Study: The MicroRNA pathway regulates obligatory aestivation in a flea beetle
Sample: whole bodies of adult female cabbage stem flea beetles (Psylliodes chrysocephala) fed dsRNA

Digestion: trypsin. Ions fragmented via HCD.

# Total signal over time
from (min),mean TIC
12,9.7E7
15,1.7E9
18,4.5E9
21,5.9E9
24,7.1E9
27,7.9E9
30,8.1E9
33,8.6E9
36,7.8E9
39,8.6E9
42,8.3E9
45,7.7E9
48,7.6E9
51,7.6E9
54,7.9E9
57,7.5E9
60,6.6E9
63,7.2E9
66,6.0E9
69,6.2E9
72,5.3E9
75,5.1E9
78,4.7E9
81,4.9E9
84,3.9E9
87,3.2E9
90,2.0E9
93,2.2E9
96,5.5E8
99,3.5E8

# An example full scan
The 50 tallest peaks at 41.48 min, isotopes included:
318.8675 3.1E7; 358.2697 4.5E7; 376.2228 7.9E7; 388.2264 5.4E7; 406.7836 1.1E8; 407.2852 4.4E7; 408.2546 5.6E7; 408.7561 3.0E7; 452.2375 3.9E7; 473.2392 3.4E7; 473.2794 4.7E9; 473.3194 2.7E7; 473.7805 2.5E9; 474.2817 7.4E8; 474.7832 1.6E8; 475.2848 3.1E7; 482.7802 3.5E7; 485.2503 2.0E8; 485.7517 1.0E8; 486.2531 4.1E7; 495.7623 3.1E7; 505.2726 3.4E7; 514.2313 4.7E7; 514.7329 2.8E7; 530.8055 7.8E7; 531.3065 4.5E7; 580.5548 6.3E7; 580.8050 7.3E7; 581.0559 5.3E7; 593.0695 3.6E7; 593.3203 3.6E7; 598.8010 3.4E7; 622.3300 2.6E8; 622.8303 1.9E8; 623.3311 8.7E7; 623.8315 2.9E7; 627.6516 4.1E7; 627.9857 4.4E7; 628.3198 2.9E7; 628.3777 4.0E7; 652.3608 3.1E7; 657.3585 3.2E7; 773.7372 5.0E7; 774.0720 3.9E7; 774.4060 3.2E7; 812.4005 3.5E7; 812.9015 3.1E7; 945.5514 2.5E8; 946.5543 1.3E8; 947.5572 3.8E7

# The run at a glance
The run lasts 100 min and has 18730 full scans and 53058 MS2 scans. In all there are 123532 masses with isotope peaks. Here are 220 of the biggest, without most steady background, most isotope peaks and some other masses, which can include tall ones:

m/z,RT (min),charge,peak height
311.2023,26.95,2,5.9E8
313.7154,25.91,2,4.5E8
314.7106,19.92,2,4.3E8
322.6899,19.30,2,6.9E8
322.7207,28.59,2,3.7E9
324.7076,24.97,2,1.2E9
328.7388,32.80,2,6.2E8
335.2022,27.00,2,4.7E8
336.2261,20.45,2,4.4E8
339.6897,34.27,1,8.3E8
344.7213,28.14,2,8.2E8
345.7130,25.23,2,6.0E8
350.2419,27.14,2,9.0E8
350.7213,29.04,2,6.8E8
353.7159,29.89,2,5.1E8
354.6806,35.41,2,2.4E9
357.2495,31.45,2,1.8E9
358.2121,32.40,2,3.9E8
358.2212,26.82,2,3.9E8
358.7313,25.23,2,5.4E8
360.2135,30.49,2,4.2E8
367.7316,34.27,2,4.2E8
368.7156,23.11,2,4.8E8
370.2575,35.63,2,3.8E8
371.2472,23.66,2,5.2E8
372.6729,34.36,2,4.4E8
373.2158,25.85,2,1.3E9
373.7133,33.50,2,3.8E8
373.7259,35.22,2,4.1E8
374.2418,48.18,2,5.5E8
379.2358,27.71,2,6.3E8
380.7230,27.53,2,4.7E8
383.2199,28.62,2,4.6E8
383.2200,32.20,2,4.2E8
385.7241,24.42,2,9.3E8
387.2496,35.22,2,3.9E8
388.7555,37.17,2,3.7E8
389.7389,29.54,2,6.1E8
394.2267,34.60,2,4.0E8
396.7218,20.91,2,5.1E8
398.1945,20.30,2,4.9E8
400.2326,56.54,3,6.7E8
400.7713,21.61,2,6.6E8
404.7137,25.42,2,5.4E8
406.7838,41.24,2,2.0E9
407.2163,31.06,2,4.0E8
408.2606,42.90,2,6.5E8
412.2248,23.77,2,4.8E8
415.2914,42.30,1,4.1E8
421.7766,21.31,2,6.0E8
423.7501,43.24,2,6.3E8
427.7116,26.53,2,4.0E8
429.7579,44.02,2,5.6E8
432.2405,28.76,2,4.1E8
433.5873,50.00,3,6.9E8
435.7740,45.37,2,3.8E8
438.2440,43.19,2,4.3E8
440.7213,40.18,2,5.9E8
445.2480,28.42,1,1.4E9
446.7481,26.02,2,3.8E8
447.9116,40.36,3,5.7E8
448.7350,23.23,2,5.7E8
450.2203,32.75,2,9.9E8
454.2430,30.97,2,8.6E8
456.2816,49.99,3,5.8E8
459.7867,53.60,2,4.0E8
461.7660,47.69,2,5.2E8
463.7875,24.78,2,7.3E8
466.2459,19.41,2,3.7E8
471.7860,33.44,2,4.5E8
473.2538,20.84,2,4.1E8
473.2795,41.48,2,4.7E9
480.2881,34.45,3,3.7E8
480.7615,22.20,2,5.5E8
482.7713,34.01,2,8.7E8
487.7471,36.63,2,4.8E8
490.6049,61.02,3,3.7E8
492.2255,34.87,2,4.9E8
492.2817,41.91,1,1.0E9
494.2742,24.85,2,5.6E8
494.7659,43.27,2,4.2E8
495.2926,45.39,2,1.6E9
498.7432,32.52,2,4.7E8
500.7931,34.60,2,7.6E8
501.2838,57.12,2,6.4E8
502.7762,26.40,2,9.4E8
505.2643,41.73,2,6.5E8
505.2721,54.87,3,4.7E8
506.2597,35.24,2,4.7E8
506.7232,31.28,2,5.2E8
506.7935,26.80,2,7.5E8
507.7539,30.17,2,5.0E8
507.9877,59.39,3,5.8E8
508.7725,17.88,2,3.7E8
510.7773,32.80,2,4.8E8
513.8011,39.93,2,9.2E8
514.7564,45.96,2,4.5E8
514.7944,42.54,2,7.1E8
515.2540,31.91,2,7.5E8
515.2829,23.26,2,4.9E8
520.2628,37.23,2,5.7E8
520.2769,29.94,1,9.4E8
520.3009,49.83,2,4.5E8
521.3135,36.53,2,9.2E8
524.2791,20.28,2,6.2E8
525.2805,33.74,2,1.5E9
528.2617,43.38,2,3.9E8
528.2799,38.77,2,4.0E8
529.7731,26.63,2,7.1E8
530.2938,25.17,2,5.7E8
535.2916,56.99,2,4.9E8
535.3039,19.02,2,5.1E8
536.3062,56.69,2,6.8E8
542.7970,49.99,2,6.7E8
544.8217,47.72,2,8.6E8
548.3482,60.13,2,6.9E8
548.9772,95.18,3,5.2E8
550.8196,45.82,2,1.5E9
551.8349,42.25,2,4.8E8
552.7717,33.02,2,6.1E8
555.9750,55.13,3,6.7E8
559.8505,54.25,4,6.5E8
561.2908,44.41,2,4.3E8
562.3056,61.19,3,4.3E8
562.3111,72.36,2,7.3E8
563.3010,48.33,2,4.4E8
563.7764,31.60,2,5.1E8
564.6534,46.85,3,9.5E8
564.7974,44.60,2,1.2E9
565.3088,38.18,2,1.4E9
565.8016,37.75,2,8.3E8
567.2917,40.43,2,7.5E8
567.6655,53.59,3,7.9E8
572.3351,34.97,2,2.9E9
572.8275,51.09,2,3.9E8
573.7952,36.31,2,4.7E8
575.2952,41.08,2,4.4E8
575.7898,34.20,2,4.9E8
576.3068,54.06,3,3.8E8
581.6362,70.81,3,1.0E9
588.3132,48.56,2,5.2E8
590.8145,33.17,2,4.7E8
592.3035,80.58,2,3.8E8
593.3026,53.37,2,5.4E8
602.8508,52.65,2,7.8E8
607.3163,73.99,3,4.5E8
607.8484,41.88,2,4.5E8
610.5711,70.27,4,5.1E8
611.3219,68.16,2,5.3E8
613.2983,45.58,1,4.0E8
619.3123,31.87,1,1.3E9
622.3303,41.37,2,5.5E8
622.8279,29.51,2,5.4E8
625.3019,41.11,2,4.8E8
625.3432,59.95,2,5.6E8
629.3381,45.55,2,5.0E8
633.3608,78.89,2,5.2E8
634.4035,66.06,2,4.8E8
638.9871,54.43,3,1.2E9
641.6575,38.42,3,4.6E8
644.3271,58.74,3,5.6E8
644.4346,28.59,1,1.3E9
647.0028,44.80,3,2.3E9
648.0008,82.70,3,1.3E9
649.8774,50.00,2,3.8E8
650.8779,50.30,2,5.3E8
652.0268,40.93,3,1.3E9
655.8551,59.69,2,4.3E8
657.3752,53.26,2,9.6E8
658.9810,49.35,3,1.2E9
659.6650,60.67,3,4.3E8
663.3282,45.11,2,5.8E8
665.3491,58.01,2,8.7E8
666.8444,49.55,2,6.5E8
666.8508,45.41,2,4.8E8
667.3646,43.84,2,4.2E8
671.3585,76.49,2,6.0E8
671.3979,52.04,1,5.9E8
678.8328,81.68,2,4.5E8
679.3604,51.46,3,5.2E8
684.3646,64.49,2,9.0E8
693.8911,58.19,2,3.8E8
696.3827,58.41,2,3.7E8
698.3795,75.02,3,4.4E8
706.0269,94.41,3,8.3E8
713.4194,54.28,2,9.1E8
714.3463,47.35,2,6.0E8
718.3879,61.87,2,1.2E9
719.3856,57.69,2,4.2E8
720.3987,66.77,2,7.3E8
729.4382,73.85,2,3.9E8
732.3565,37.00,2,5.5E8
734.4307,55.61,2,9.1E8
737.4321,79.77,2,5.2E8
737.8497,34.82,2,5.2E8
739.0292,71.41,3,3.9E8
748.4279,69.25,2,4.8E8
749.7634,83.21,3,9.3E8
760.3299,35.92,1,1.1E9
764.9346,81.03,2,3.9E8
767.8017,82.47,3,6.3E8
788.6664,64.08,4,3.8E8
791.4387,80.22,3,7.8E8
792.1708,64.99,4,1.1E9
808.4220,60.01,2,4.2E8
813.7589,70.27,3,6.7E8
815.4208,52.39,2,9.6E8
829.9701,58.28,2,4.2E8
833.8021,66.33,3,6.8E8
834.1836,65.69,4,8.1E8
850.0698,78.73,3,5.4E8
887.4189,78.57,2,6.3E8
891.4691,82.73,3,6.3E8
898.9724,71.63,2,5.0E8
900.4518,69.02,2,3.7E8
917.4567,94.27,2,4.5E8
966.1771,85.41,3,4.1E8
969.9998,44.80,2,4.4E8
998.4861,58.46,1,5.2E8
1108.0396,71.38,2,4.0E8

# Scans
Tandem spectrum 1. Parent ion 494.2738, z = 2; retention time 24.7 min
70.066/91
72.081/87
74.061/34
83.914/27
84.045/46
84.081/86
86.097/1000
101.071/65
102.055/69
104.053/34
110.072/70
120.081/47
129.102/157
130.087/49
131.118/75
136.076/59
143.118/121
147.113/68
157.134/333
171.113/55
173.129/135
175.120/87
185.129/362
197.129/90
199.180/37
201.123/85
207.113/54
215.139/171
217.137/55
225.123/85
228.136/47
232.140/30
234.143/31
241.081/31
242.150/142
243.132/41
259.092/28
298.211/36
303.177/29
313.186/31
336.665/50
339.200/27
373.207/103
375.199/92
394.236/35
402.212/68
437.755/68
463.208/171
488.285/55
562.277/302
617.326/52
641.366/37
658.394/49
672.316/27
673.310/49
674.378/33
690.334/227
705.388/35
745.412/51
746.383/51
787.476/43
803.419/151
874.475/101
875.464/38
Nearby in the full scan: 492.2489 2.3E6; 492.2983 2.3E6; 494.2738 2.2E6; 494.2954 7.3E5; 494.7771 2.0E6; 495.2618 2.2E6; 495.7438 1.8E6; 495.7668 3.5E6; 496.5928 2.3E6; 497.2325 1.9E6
Peak assignments: 175.120 y1+ +R | 303.177 y2+ +Q | 463.208 y3+ +C[+57.0215] | 562.277 y4+ +V | 690.334 y5+ +Q | 803.419 y6+ +L | 402.212 y6++ | 185.129 b2+ +LA | 298.211 b3+ +L | 673.310 y5-NH3+ | 157.134 a2+ | 228.136 QV internal | 242.150 LQ internal | 313.186 ALQ internal | 72.081 Imm-V | 84.045 Imm-Q-NH3 | 86.097 Imm-L/I | 101.071 Imm-Q
Interpretation: LALQVC[+57.0215]QR [99%]

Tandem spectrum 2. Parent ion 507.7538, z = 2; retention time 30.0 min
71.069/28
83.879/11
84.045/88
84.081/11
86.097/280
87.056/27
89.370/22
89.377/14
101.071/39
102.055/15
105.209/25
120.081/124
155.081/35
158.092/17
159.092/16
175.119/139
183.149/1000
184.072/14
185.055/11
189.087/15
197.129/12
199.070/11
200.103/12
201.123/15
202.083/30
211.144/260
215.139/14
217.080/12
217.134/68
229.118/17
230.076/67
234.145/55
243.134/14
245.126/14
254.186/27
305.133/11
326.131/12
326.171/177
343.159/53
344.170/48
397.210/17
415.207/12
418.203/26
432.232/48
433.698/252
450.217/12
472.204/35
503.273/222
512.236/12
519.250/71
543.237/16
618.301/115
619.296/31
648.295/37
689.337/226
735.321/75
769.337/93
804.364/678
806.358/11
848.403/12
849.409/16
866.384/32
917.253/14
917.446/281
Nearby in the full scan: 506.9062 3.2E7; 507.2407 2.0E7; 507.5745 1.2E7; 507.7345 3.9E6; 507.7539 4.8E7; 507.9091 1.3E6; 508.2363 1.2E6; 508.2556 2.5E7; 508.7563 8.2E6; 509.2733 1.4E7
Peak assignments: 175.119 y1+ +R | 432.232 y3+ +AW | 503.273 y4+ +A | 618.301 y5+ +D | 689.337 y6+ +A | 804.364 y7+ +D | 917.446 y8+ +L | 211.144 b2+ +PL | 326.171 b3+ +D | 397.210 b4+ +A | 512.236 b5+ +D | 158.092 y1-NH3+ | 344.170 y2-NH3+ | 415.207 y3-NH3+ | 450.217 y8-H2O++ | 183.149 a2+ | 201.123 LD-CO internal | 229.118 LD internal | 86.097 Imm-L/I | 159.092 Imm-W
Interpretation: PLDADAAWR [99%]

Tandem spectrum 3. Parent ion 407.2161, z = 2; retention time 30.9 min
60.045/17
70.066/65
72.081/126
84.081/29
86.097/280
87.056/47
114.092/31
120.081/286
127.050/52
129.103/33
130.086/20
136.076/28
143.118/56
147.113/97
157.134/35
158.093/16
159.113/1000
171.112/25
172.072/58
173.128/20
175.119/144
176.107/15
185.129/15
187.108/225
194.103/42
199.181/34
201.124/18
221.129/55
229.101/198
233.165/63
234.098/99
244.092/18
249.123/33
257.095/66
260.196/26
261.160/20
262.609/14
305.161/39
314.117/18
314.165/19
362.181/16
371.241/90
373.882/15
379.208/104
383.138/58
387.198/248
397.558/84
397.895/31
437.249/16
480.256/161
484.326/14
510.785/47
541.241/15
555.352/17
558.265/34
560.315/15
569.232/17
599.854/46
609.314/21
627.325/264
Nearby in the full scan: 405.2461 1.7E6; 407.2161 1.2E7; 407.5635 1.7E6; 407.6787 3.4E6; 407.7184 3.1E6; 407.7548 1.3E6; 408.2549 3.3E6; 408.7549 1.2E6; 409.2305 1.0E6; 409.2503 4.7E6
Peak assignments: 175.119 y1+ +R | 379.208 y3+ +GF | 480.256 y4+ +T | 627.325 y5+ +F | 314.165 y5++ | 187.108 b2+ +SV | 158.093 y1-NH3+ | 305.161 y2-NH3+ | 362.181 y3-NH3+ | 609.314 y5-H2O+ | 60.045 a1+ | 159.113 a2+ | 221.129 FT-CO internal | 249.123 FT internal | 72.081 Imm-V | 120.081 Imm-F
Interpretation: SVFTGFR [95%]

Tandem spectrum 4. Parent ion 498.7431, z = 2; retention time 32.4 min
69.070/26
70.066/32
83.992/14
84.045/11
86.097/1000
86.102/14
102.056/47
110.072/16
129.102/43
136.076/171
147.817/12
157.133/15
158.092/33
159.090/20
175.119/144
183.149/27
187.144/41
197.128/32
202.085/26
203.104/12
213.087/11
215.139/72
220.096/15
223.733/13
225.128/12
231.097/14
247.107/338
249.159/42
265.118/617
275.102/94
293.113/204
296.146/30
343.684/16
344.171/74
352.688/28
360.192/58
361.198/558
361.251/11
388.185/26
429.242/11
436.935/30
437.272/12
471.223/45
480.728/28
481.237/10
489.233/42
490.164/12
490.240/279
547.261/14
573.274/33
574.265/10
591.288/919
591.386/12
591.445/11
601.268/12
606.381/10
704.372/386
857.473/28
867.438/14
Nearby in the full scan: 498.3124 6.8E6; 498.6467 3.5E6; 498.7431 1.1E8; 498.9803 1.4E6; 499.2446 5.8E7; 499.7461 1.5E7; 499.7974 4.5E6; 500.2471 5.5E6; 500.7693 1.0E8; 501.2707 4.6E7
Peak assignments: 175.119 y1+ +R | 361.198 y2+ +W | 490.240 y3+ +E | 591.288 y4+ +T | 296.146 y4++ | 704.372 y5+ +I | 352.688 y5++ | 867.438 y6+ +Y | 293.113 b2+ +EY | 158.092 y1-NH3+ | 344.171 y2-NH3+ | 573.274 y4-H2O+ | 574.265 y4-NH3+ | 343.684 y5-H2O++ | 275.102 b2-H2O+ | 388.185 b3-H2O+ | 489.233 b4-H2O+ | 102.056 a1+ | 265.118 a2+ | 187.144 IT-CO internal | 197.128 IT-H2O internal | 203.104 TE-CO internal | 213.087 TE-H2O internal | 215.139 IT internal | 231.097 TE internal | 84.045 Imm-E-H2O | 86.097 Imm-L/I | 136.076 Imm-Y | 159.090 Imm-W
Interpretation: EYITEWR [99%]

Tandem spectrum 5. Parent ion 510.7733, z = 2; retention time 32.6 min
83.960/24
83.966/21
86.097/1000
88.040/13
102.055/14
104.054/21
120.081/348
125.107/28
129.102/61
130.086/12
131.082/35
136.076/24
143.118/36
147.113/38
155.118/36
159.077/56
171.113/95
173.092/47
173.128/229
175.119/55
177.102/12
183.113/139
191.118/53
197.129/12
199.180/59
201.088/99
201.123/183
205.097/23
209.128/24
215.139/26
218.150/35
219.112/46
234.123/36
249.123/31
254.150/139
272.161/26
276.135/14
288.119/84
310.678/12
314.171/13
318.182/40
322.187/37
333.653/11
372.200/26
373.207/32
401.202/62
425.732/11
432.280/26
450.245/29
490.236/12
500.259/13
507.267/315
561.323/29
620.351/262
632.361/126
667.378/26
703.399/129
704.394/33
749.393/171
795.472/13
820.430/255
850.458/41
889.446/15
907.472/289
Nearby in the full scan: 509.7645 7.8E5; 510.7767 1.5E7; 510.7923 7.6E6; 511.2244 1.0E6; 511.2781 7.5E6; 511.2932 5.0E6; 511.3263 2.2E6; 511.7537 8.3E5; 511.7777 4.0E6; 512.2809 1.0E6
Peak assignments: 175.119 y1+ +R | 322.187 y2+ +F | 450.245 y3+ +Q | 507.267 y4+ +G | 620.351 y5+ +L | 310.678 y5++ | 749.393 y6+ +E | 820.430 y7+ +A | 201.123 b2+ +LS | 272.161 b3+ +A | 401.202 b4+ +E | 490.236 y4-NH3+ | 889.446 y8-H2O+ | 183.113 b2-H2O+ | 254.150 b3-H2O+ | 173.128 a2+ | 373.207 a4+ | 131.082 SA-CO internal | 159.077 SA internal | 173.092 AE-CO internal | 201.088 AE internal | 276.135 QF internal | 288.119 SAE internal | 314.171 AEL internal | 86.097 Imm-L/I | 102.055 Imm-E | 120.081 Imm-F
Interpretation: LSAELGQFR [90%]
Probable second peptide in the scan: IGFAAETIAK, 2+, precursor 510.79. Ions: 147.113 y1+ | 171.113 b2+ | 218.150 y2+ | 318.182 b3+ | 432.280 y4+ | 561.323 y5+ | 632.361 y6+ | 703.399 y7+

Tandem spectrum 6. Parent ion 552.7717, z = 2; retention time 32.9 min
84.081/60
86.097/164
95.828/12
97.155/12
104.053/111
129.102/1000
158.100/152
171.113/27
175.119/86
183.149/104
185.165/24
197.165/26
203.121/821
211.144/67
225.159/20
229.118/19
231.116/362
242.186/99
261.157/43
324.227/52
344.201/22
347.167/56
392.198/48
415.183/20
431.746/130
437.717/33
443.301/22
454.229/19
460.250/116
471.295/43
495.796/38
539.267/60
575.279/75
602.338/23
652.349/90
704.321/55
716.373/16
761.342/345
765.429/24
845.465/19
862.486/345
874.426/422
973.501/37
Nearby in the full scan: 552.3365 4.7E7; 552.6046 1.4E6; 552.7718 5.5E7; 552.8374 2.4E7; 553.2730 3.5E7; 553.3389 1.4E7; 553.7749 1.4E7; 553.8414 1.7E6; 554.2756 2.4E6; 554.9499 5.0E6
Peak assignments: 175.119 y1+ +R | 347.167 y3+ +GD | 460.250 y4+ +I | 575.279 y5+ +D | 704.321 y6+ +E | 761.342 y7+ +G | 874.426 y8+ +L | 437.717 y8++ | 973.501 y9+ +V | 231.116 b2+ +MV | 344.201 b3+ +L | 203.121 a2+ | 171.113 LG internal | 229.118 DI internal | 415.183 LGED internal | 86.097 Imm-L/I | 104.053 Imm-M
Interpretation: MVLGEDIGDR [99%]

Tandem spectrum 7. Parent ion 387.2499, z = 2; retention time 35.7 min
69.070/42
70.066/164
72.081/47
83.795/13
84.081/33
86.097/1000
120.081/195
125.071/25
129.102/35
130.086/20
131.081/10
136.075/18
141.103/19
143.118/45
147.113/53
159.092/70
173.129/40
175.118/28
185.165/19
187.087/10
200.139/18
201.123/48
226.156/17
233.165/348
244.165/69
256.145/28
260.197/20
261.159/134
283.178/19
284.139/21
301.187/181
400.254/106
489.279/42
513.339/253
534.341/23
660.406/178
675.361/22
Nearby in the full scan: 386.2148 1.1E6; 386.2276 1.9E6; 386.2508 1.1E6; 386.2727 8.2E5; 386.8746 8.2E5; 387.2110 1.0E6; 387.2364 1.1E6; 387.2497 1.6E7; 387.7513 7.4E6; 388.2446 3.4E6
Peak assignments: 147.113 y1+ +K | 244.165 y2+ +P | 301.187 y3+ +G | 400.254 y4+ +V | 513.339 y5+ +L | 660.406 y6+ +F | 261.159 b2+ +IF | 129.102 y1-H2O+ | 130.086 y1-NH3+ | 226.156 y2-H2O+ | 283.178 y3-H2O+ | 233.165 a2+ | 70.066 Imm-P | 72.081 Imm-V | 84.081 Imm-K-NH3 | 86.097 Imm-L/I | 120.081 Imm-F
Interpretation: IFLVGPK [65%]; or LFIVGPK [35%]
These differ only by I and L, which have the same mass.

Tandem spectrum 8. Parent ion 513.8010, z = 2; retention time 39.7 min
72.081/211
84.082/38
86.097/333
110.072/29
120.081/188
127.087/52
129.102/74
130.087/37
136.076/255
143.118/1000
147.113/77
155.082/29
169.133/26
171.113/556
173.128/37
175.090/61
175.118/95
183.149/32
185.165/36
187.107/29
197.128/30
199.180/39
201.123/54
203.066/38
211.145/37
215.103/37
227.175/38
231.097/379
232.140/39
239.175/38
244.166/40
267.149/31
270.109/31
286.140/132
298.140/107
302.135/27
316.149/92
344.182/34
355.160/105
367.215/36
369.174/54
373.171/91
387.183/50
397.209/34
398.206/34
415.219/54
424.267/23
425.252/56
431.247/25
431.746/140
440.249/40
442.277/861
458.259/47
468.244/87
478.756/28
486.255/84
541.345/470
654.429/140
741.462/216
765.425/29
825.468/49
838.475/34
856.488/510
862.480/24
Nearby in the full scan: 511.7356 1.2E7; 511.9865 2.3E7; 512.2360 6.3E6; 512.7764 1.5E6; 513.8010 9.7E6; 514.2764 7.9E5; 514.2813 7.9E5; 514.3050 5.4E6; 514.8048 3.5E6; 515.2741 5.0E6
Peak assignments: 175.118 y1+ +R | 232.140 y2+ +G | 442.277 y4+ +PI | 541.345 y5+ +V | 654.429 y6+ +L | 741.462 y7+ +S | 856.488 y8+ +D | 171.113 b2+ +AV | 286.140 b3+ +D | 373.171 b4+ +S | 486.255 b5+ +L | 424.267 y4-H2O+ | 425.252 y4-NH3+ | 838.475 y8-H2O+ | 355.160 b4-H2O+ | 468.244 b5-H2O+ | 143.118 a2+ | 458.259 a5+ | 169.133 VP-CO internal | 173.128 SL-CO internal | 183.149 PI-CO internal | 187.107 VD-CO internal | 197.128 VP internal | 201.123 SL internal | 203.066 DS internal | 211.145 PI internal | 215.103 VD internal | 298.140 DSL-H2O internal | 302.135 VDS internal | 316.149 DSL internal | 415.219 VDSL internal | 72.081 Imm-V | 86.097 Imm-L/I
Interpretation: AVDSLVPIGR [99%]

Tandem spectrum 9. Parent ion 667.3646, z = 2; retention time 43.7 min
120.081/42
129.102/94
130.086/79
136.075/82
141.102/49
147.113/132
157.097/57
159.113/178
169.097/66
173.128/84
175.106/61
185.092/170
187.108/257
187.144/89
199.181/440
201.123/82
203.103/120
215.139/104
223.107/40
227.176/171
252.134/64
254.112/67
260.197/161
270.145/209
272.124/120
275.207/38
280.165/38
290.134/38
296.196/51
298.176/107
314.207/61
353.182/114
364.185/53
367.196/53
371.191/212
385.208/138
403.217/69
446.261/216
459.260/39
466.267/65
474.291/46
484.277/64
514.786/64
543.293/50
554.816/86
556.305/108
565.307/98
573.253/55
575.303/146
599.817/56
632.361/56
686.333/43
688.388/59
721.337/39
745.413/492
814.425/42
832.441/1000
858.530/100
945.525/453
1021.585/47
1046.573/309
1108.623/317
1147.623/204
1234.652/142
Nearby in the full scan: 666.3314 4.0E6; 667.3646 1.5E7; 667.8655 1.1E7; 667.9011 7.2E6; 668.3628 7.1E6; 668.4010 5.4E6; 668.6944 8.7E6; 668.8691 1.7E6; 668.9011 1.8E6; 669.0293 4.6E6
Peak assignments: 147.113 y1+ +K | 260.197 y2+ +L | 446.261 y4+ +GE | 575.303 y5+ +E | 688.388 y6+ +L | 745.413 y7+ +G | 832.441 y8+ +S | 945.525 y9+ +L | 1046.573 y10+ +T | 1147.623 y11+ +T | 1234.652 y12+ +S | 187.108 b2+ +VS | 129.102 y1-H2O+ | 130.086 y1-NH3+ | 814.425 y8-H2O+ | 514.786 y10-H2O++ | 565.307 y11-H2O++ | 169.097 b2-H2O+ | 270.145 b3-H2O+ | 371.191 b4-H2O+ | 484.277 b5-H2O+ | 159.113 a2+ | 173.128 LS-CO internal | 185.092 TT-H2O internal | 187.144 TL-CO internal | 201.123 LS internal | 203.103 TT internal | 215.139 TL internal | 272.124 STT-H2O internal | 290.134 STT internal | 403.217 STTL internal
Interpretation: VSTTLSGLEGELK [99%]

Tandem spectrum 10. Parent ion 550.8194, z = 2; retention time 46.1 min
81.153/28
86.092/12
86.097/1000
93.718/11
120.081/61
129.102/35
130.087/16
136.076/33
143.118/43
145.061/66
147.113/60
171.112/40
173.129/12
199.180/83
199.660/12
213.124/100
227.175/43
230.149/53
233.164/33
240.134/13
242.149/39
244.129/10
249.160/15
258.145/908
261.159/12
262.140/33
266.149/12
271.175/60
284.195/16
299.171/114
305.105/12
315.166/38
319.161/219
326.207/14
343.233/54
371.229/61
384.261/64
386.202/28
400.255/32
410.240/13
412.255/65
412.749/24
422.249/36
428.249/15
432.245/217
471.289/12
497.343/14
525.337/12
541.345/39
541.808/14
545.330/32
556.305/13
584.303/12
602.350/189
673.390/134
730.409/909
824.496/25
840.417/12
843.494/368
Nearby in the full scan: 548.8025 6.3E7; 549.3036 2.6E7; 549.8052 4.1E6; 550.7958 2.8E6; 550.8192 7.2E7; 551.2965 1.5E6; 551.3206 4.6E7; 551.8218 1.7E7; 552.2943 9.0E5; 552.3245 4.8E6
Peak assignments: 147.113 y1+ +K | 262.140 y2+ +D | 319.161 y3+ +G | 432.245 y4+ +I | 545.330 y5+ +I | 602.350 y6+ +G | 673.390 y7+ +A | 730.409 y8+ +G | 843.494 y9+ +L | 422.249 y9++ | 145.061 b2+ +SG | 258.145 b3+ +L | 371.229 b4+ +L | 428.249 b5+ +G | 556.305 b7+ +AG | 129.102 y1-H2O+ | 130.087 y1-NH3+ | 244.129 y2-H2O+ | 240.134 b3-H2O+ | 410.240 b5-H2O+ | 230.149 a3+ | 343.233 a4+ | 400.255 a5+ | 541.808 precursor-H2O++ | 143.118 GL-CO internal | 171.112 GL internal | 199.180 LL-CO internal | 227.175 LL internal | 242.149 LGA internal | 284.195 GLL internal | 299.171 LGAG internal | 86.097 Imm-L/I
Interpretation: SGLLGAGIIGDK [99%]

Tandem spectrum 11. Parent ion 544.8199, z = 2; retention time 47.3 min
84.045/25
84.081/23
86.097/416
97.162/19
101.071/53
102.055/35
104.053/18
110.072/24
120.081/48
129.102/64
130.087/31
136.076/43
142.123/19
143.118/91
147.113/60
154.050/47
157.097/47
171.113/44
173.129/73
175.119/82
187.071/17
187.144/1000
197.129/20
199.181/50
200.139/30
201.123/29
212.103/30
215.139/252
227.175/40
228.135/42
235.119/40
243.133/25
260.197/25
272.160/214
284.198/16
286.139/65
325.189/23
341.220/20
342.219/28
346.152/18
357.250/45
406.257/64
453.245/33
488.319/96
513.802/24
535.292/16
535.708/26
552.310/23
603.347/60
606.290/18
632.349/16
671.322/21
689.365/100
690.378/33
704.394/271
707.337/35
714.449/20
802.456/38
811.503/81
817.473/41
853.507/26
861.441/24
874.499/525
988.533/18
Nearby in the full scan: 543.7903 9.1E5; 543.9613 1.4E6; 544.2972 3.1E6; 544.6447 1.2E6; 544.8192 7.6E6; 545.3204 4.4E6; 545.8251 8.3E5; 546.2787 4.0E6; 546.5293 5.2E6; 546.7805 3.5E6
Peak assignments: 175.119 y1+ +R | 488.319 y4+ +SLI | 603.347 y5+ +D | 704.394 y6+ +T | 817.473 y7+ +I | 874.499 y8+ +G | 215.139 b2+ +TL | 272.160 b3+ +G | 197.129 b2-H2O+ | 187.144 a2+ | 143.118 LG-CO internal | 171.113 LG internal | 173.129 SL-CO internal | 199.181 LI-CO internal | 201.123 SL internal | 227.175 LI internal | 284.198 LGI internal | 86.097 Imm-L/I
Interpretation: TLGITDSLIR [99%]

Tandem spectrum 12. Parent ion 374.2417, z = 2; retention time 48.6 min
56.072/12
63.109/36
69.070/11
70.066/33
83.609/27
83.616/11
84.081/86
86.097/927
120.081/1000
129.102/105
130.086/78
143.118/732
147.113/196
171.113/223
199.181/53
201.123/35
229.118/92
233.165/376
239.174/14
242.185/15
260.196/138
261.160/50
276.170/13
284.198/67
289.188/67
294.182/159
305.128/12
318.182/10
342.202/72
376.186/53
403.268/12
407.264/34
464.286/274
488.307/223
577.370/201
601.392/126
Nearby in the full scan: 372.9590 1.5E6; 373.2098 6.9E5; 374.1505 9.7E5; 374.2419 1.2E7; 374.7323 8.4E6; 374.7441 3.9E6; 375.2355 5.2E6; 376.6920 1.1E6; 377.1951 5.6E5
Peak assignments: 147.113 y1+ +K | 294.182 y2+ +F | 407.264 y3+ +L | 464.286 y4+ +G | 577.370 y5+ +I | 289.188 y5++ | 171.113 b2+ +GL | 284.198 b3+ +I | 129.102 y1-H2O+ | 130.086 y1-NH3+ | 276.170 y2-H2O+ | 143.118 a2+ | 233.165 LF-CO internal | 261.160 LF internal | 318.182 GLF internal | 84.081 Imm-K-NH3 | 86.097 Imm-L/I | 120.081 Imm-F
Interpretation: GLIGLFK [95%]

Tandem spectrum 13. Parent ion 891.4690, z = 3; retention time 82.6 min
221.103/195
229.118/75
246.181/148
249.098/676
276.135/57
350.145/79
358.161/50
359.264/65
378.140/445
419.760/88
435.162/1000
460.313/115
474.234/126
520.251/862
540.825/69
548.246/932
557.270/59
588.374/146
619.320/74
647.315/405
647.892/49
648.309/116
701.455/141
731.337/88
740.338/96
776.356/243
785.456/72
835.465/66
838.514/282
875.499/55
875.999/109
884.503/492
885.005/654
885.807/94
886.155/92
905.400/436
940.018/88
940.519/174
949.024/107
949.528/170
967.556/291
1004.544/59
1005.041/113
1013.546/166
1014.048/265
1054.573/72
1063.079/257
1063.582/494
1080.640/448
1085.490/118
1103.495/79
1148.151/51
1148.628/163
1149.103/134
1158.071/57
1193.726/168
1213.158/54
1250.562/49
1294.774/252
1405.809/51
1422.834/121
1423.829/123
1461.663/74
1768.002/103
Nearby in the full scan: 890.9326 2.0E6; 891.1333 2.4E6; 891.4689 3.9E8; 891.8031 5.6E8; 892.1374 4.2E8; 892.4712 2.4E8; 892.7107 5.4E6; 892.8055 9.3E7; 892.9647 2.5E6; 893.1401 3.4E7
Peak assignments: 246.181 y2+ +VK | 359.264 y3+ +L | 460.313 y4+ +T | 588.374 y5+ +Q | 701.455 y6+ +I | 838.514 y7+ +H | 419.760 y7++ | 967.556 y8+ +E | 1080.640 y9+ +L | 540.825 y9++ | 1193.726 y10+ +I | 1294.774 y11+ +T | 647.892 y11++ | 1422.834 y12+ +Q | 785.456 y13++ +F | 1768.002 y15+ +PT | 884.503 y15++ | 949.024 y16++ +E | 1013.546 y17++ +E | 1063.079 y18++ +V | 249.098 b2+ +[-17.0265]-QH | 378.140 b3+ +E | 435.162 b4+ +G | 548.246 b5+ +I | 647.315 b6+ +V | 776.356 b7+ +E | 905.400 b8+ +E | 1103.495 b10+ +PT | 1250.562 b11+ +F | 740.338 b13++ +QT | 1405.809 y12-NH3+ | 875.499 y15-H2O++ | 940.018 y16-H2O++ | 940.519 y16-NH3++ | 1004.544 y17-H2O++ | 1005.041 y17-NH3++ | 1054.573 y18-NH3++ | 1085.490 b10-H2O+ | 1461.663 b13-H2O+ | 731.337 b13-H2O++ | 221.103 a2+ | 350.145 a3+ | 520.251 a5+ | 619.320 a6+ | 229.118 VE internal | 276.135 FQ internal | 358.161 VEE internal | 474.234 PTFQ internal | 875.999 y15-H2O++ iso1 | 885.005 y15++ iso1 | 949.528 y16++ iso1 | 1014.048 y17++ iso1 | 1063.582 y18++ iso1 | 1423.829 y12+ iso1
Interpretation: [-17.0265]-QHEGIVEEPTFQTILEHIQTLVK [99%]

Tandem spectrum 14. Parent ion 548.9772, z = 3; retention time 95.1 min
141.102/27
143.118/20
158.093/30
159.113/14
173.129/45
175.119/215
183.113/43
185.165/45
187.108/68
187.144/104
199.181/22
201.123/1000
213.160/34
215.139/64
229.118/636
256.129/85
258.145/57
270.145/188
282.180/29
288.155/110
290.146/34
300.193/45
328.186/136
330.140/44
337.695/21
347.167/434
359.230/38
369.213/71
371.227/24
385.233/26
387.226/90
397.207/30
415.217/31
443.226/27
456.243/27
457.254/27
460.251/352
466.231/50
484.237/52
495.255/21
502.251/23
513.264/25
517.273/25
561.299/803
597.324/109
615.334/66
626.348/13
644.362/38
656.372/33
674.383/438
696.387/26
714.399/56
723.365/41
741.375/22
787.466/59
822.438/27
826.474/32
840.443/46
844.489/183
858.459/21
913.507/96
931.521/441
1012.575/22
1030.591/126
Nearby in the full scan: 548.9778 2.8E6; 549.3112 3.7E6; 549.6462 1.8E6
Peak assignments: 175.119 y1+ +R | 290.146 y2+ +D | 347.167 y3+ +G | 460.251 y4+ +I | 561.299 y5+ +T | 674.383 y6+ +L | 337.695 y6++ | 787.466 y7+ +L | 844.489 y8+ +G | 931.521 y9+ +S | 1030.591 y10+ +V | 229.118 b2+ +DL | 328.186 b3+ +V | 415.217 b4+ +S | 502.251 b5+ +S | 615.334 b6+ +L | 714.399 b7+ +V | 858.459 b9+ +SG | 158.093 y1-NH3+ | 330.140 y3-NH3+ | 443.226 y4-NH3+ | 656.372 y6-H2O+ | 385.233 y7-H2O++ | 826.474 y8-H2O+ | 913.507 y9-H2O+ | 457.254 y9-H2O++ | 1012.575 y10-H2O+ | 397.207 b4-H2O+ | 484.237 b5-H2O+ | 597.324 b6-H2O+ | 696.387 b7-H2O+ | 840.443 b9-H2O+ | 201.123 a2+ | 300.193 a3+ | 387.226 a4+ | 159.113 VS-CO internal | 185.165 LV-CO internal | 187.108 VS internal | 187.144 LT-CO internal | 213.160 LV internal | 215.139 LT internal | 258.145 SGL internal | 270.145 SSL-H2O internal | 288.155 SSL internal | 371.227 SGLL internal
Interpretation: DLVSSLVSGLLTIGDR [99%]

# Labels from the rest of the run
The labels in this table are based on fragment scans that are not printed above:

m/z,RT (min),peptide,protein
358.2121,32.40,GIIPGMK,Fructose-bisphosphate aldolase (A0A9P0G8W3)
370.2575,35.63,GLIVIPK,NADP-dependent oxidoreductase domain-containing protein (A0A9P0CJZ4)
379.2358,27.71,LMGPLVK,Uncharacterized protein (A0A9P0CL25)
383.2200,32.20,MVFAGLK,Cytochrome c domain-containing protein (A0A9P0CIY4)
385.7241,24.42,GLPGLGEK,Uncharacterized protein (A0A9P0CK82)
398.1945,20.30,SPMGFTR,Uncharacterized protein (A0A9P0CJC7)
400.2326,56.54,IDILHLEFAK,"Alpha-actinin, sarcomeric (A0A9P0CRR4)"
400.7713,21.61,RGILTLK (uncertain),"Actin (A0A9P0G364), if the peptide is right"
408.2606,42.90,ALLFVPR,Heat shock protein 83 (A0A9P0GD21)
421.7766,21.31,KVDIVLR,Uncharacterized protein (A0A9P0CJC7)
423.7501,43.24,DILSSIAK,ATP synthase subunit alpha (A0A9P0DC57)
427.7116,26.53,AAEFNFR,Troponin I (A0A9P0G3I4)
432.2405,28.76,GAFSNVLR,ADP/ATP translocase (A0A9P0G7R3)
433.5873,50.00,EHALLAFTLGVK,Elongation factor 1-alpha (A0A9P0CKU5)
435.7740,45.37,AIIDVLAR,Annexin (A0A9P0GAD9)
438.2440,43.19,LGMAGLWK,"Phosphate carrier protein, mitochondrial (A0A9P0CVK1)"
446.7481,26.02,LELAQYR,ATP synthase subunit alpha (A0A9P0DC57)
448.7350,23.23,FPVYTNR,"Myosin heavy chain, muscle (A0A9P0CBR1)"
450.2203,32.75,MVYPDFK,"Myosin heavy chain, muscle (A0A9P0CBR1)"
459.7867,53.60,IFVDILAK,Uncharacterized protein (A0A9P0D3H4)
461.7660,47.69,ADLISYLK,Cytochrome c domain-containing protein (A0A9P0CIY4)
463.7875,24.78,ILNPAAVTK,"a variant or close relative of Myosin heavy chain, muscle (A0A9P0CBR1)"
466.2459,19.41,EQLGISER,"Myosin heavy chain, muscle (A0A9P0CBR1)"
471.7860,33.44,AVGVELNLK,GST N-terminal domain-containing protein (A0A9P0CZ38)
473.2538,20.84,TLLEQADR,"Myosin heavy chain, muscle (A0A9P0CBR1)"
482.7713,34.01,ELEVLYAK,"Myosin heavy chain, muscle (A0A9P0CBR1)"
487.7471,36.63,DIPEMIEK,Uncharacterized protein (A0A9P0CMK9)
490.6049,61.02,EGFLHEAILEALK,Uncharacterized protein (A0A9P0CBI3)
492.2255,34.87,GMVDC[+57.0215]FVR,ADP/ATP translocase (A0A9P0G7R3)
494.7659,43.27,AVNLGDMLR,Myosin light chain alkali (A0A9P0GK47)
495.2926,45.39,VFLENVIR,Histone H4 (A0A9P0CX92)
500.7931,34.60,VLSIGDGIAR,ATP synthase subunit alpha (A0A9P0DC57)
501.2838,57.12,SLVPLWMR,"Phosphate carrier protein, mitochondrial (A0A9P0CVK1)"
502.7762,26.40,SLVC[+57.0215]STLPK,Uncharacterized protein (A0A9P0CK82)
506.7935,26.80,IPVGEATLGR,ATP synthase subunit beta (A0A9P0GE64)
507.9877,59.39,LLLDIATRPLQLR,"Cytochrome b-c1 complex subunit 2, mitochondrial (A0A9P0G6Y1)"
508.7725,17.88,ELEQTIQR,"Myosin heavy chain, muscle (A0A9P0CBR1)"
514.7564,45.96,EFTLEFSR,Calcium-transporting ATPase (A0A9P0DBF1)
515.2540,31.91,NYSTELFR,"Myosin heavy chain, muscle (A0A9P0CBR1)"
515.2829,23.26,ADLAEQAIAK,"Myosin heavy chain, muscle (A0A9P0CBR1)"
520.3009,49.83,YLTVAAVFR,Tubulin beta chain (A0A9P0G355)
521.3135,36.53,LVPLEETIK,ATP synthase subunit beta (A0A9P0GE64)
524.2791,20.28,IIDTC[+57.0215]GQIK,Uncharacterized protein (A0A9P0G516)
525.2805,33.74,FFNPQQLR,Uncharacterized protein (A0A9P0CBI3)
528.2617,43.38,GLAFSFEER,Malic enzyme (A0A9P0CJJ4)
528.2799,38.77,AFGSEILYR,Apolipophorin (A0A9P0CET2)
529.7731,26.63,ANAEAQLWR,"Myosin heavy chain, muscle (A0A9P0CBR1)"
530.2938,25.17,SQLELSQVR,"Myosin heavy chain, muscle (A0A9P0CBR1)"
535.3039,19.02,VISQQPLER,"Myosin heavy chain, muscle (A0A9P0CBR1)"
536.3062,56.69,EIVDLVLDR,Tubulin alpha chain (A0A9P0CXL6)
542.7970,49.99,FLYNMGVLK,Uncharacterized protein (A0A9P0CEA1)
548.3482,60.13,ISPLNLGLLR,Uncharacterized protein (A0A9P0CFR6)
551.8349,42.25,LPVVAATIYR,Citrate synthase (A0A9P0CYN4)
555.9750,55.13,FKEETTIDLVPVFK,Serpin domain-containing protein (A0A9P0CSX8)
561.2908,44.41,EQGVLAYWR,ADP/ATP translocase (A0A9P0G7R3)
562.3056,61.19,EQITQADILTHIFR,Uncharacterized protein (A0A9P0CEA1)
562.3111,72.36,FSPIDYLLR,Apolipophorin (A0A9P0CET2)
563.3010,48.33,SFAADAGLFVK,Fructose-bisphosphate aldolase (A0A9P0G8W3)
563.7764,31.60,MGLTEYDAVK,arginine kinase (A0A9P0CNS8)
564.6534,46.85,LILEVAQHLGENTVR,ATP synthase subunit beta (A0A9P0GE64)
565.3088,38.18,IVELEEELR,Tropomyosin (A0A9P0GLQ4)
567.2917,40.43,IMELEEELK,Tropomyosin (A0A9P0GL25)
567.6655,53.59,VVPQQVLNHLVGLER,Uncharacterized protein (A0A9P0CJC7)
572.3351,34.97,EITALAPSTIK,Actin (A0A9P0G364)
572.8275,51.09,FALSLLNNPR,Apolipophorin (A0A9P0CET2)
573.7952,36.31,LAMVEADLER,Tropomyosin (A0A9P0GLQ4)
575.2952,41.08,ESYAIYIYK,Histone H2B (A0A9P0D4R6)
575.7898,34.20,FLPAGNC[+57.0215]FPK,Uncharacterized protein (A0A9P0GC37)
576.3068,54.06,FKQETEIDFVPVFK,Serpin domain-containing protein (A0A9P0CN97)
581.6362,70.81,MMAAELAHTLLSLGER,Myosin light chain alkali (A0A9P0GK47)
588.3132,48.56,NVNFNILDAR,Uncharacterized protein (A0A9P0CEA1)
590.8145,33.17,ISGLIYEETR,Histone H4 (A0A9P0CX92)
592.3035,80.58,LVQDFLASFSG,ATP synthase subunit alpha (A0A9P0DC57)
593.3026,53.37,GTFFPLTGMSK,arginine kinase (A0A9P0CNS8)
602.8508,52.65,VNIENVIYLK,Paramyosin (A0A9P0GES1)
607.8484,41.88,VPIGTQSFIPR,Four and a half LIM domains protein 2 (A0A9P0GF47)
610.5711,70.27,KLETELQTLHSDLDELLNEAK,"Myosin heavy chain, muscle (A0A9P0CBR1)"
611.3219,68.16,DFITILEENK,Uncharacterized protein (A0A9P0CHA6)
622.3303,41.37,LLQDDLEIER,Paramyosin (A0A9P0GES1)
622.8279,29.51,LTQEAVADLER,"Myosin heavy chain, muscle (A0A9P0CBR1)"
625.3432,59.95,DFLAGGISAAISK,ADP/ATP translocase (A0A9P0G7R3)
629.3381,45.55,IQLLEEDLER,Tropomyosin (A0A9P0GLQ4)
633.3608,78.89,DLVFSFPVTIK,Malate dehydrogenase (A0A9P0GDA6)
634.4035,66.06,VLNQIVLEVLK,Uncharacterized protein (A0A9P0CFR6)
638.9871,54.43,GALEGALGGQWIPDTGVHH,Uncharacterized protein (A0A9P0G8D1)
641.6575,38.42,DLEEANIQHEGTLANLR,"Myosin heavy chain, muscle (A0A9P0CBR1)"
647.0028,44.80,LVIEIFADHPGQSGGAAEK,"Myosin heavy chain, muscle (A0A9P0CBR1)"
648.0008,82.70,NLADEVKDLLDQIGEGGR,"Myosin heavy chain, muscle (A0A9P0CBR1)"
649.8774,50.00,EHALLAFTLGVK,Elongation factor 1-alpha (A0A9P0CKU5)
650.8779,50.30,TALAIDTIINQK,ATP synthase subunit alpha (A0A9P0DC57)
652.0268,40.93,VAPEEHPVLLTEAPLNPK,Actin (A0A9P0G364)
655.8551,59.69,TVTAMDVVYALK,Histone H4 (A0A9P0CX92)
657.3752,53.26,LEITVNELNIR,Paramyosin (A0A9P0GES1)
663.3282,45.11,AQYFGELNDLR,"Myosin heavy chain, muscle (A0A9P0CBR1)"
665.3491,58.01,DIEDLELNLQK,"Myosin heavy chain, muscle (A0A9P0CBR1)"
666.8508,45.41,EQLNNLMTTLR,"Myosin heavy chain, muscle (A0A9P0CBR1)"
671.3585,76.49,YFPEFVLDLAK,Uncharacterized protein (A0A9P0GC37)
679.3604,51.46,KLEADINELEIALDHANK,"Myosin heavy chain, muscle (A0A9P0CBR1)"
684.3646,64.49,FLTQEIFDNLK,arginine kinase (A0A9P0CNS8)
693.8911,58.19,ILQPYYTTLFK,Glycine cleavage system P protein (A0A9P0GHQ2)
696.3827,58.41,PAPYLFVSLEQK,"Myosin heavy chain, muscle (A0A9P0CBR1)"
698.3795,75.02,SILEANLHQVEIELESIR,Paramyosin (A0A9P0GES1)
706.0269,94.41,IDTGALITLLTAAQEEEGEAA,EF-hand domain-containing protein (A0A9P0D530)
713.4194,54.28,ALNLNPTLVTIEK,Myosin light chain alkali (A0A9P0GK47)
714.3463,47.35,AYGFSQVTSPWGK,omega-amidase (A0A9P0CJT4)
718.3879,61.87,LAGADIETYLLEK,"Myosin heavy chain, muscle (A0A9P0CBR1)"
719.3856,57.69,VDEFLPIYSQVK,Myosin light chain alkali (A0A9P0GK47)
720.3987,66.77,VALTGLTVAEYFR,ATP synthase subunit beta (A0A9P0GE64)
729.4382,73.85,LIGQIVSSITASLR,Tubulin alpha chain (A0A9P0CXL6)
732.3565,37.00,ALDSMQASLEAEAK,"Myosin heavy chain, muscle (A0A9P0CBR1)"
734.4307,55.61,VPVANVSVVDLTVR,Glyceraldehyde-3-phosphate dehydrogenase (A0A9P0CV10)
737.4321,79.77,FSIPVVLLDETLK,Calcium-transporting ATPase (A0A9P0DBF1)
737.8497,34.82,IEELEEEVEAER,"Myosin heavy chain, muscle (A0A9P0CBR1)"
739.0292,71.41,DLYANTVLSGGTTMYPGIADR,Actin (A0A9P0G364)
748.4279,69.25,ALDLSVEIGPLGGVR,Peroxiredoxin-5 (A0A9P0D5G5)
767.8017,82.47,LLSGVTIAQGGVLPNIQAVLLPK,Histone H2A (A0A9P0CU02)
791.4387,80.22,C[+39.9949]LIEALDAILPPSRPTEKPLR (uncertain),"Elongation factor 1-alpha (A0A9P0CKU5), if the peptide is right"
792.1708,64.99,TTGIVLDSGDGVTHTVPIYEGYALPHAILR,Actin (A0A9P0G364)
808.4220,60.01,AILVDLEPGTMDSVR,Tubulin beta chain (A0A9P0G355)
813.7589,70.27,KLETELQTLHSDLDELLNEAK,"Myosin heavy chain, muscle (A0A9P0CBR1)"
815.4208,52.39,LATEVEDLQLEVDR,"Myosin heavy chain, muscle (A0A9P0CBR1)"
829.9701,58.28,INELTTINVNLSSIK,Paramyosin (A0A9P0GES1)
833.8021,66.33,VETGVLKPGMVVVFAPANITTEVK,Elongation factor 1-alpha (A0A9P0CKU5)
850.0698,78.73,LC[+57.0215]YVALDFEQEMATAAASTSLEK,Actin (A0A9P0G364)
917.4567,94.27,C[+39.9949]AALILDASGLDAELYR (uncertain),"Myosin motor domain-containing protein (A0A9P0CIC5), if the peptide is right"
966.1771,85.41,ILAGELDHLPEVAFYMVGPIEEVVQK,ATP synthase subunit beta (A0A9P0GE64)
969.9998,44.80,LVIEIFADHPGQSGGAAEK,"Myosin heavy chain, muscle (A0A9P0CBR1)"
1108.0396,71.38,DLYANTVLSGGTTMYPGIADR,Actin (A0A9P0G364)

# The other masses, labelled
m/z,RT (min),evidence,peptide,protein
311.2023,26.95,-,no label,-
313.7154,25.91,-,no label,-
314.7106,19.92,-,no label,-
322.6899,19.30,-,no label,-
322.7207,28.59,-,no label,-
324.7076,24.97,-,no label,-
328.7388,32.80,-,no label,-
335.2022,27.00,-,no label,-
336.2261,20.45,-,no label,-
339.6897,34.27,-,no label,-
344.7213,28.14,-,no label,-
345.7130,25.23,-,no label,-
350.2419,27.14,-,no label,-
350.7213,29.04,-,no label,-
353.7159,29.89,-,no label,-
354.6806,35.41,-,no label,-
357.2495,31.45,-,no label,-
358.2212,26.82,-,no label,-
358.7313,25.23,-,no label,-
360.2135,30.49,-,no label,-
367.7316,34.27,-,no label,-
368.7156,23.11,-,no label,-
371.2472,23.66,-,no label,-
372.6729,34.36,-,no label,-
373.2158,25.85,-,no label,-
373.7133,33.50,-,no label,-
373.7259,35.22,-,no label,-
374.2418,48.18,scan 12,GLIGLFK,"Trifunctional enzyme subunit alpha, mitochondrial (A0A9P0CMP8)"
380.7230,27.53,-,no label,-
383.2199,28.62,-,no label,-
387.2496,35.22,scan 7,IFLVGPK (I or L uncertain),Pyruvate carboxylase (A0A9P0CYZ9)
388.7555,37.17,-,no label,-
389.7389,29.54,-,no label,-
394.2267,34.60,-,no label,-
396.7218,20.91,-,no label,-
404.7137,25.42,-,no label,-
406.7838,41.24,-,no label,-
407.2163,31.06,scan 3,SVFTGFR,"Phosphate carrier protein, mitochondrial (A0A9P0CVK1)"
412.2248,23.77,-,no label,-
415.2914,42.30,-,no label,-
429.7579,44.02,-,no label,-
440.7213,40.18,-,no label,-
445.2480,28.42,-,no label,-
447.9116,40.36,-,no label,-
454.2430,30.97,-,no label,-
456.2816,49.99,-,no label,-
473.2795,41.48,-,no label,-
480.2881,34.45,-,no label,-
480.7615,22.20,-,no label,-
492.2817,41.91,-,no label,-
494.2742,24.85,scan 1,LALQVC[+57.0215]QR,"Myosin heavy chain, muscle (A0A9P0CBR1)"
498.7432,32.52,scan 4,EYITEWR,Troponin T (A0A9P0CMD6)
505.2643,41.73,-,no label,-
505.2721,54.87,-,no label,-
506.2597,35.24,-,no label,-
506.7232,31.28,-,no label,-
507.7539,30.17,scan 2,PLDADAAWR,Myofilin (A0A9P0D7X3)
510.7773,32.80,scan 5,LSAELGQFR,Paramyosin (A0A9P0GES1)
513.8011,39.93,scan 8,AVDSLVPIGR,ATP synthase subunit alpha (A0A9P0DC57)
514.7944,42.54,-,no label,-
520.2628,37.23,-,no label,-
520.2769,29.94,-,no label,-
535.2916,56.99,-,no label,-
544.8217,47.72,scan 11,TLGITDSLIR,cystathionine gamma-lyase (A0A9P0CIG1)
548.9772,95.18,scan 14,DLVSSLVSGLLTIGDR,ATP-citrate synthase (A0A9P0CK62)
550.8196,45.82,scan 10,SGLLGAGIIGDK,Uncharacterized protein (A0A9P0G8D1)
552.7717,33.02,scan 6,MVLGEDIGDR,Uncharacterized protein (A0A9P0G516)
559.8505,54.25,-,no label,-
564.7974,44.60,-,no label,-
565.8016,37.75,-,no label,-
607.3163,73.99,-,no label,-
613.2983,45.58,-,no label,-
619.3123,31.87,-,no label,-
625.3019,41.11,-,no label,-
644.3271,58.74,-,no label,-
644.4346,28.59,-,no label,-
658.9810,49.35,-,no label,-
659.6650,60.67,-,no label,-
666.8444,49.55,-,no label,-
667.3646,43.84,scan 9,VSTTLSGLEGELK,arginine kinase (A0A9P0CNS8)
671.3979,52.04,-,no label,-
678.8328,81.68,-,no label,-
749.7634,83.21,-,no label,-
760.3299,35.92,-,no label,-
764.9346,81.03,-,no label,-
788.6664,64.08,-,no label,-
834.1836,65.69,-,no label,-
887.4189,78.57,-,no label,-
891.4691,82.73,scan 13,[-17.0265]-QHEGIVEEPTFQTILEHIQTLVK,Uncharacterized protein (A0A9P0CJC7)
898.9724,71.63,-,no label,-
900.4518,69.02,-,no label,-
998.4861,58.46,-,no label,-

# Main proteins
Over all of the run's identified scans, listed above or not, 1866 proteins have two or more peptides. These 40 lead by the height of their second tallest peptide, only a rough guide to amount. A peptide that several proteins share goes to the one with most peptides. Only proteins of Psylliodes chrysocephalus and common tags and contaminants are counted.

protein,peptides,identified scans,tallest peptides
"Actin (PSYICH_LOCUS1990, A0A9P0G364)",70,197,3.1E9 3.1E9 2.9E9
"Myosin heavy chain, muscle (PSYICH_LOCUS1747, A0A9P0CBR1)",217,425,2.3E9 1.3E9 1.2E9
"Uncharacterized protein (PSYICH_LOCUS2887, A0A9P0G8D1)",10,21,1.5E9 1.2E9 4.2E7
"Elongation factor 1-alpha (PSYICH_LOCUS4170, A0A9P0CKU5)",29,75,1.3E9 9.7E8 7.8E8
"ATP synthase subunit beta (PSYICH_LOCUS10510, A0A9P0GE64)",49,101,1.3E9 9.5E8 9.2E8
"Uncharacterized protein (PSYICH_LOCUS2365, A0A9P0CK82)",17,31,9.4E8 9.3E8 3.6E8
"Myosin light chain alkali (PSYICH_LOCUS12988, A0A9P0GK47)",18,56,1.0E9 9.1E8 4.2E8
"arginine kinase (PSYICH_LOCUS4145, A0A9P0CNS8)",45,107,1.3E9 9.0E8 5.4E8
"Paramyosin (PSYICH_LOCUS13448, A0A9P0GES1)",70,120,9.6E8 7.8E8 5.5E8
"ATP synthase subunit alpha (PSYICH_LOCUS15136, A0A9P0DC57)",43,76,9.2E8 7.6E8 6.3E8
"Tubulin alpha chain (PSYICH_LOCUS8490, A0A9P0CXL6)",27,58,6.9E8 6.8E8 5.7E8
"Histone H2A (PSYICH_LOCUS9137, A0A9P0CU02)",10,16,1.5E9 6.7E8 6.3E8
"Uncharacterized protein (PSYICH_LOCUS1754, A0A9P0CJC7)",35,83,7.9E8 6.3E8 6.0E8
"Uncharacterized protein (PSYICH_LOCUS1980, A0A9P0G516)",12,40,6.2E8 6.1E8 3.1E8
"ADP/ATP translocase (PSYICH_LOCUS1589, A0A9P0G7R3)",24,43,8.3E8 5.6E8 4.9E8
"Glyceraldehyde-3-phosphate dehydrogenase (PSYICH_LOCUS6819, A0A9P0CV10)",17,34,9.1E8 5.4E8 3.1E8
"Tubulin beta chain (PSYICH_LOCUS1846, A0A9P0G355)",47,93,1.2E9 5.2E8 5.2E8
"Uncharacterized protein (PSYICH_LOCUS1579, A0A9P0CEA1)",11,25,6.7E8 5.2E8 4.3E8
"Tropomyosin (PSYICH_LOCUS13789, A0A9P0GLQ4)",23,42,1.4E9 5.0E8 4.7E8
"Uncharacterized protein (PSYICH_LOCUS6820, A0A9P0GC37)",11,25,6.0E8 4.9E8 3.2E8
"Citrate synthase (PSYICH_LOCUS8557, A0A9P0CYN4)",23,33,5.9E8 4.8E8 1.6E8
"Uncharacterized protein (PSYICH_LOCUS1829, A0A9P0CFR6)",15,24,6.9E8 4.8E8 2.3E8
"Histone H4 (PSYICH_LOCUS8172, A0A9P0CX92)",10,24,1.6E9 4.7E8 4.3E8
"Calcium-transporting ATPase (PSYICH_LOCUS15424, A0A9P0DBF1)",44,60,5.2E8 4.5E8 3.0E8
"Histone H2B (PSYICH_LOCUS11340, A0A9P0D4R6)",3,11,2.6E9 4.4E8 5.1E7
"Phosphate carrier protein, mitochondrial (PSYICH_LOCUS10492, A0A9P0CVK1)",15,20,6.4E8 4.3E8 4.0E8
"Cytochrome c domain-containing protein (PSYICH_LOCUS1919, A0A9P0CIY4)",9,16,5.2E8 4.2E8 3.3E8
"Apolipophorin (PSYICH_LOCUS3168, A0A9P0CET2)",216,357,7.3E8 4.0E8 3.9E8
"Fructose-bisphosphate aldolase (PSYICH_LOCUS3347, A0A9P0G8W3)",26,36,4.4E8 3.9E8 2.0E8
"Uncharacterized protein (PSYICH_LOCUS1702, A0A9P0CBI3)",31,62,1.5E9 3.7E8 3.5E8
"Uncharacterized protein (PSYICH_LOCUS2493, A0A9P0CHA6)",19,51,5.3E8 3.7E8 3.5E8
"Serpin domain-containing protein (PSYICH_LOCUS5974, A0A9P0CSX8)",24,45,6.7E8 3.6E8 3.1E8
"Uncharacterized protein (PSYICH_LOCUS2143, A0A9P0CI49)",17,35,3.6E8 3.6E8 2.9E8
"Serpin domain-containing protein (PSYICH_LOCUS5996, A0A9P0CN97)",18,31,3.8E8 3.6E8 2.0E8
"Fatty acid synthase (PSYICH_LOCUS15116, A0A9P0DBQ1)",123,179,4.1E8 3.5E8 2.7E8
"Troponin T (PSYICH_LOCUS3557, A0A9P0CMD6)",23,43,4.7E8 3.4E8 3.4E8
"Uncharacterized protein (PSYICH_LOCUS665, A0A9P0CKB1)",36,56,3.5E8 3.3E8 2.8E8
"EF-hand domain-containing protein (PSYICH_LOCUS14767, A0A9P0D530)",28,54,8.3E8 3.3E8 2.9E8
"Malate dehydrogenase, mitochondrial (PSYICH_LOCUS1346, A0A9P0CJV0)",23,29,3.6E8 3.3E8 2.0E8
"14-3-3 protein epsilon (PSYICH_LOCUS3145, A0A9P0CH04)",18,25,4.1E8 3.3E8 2.0E8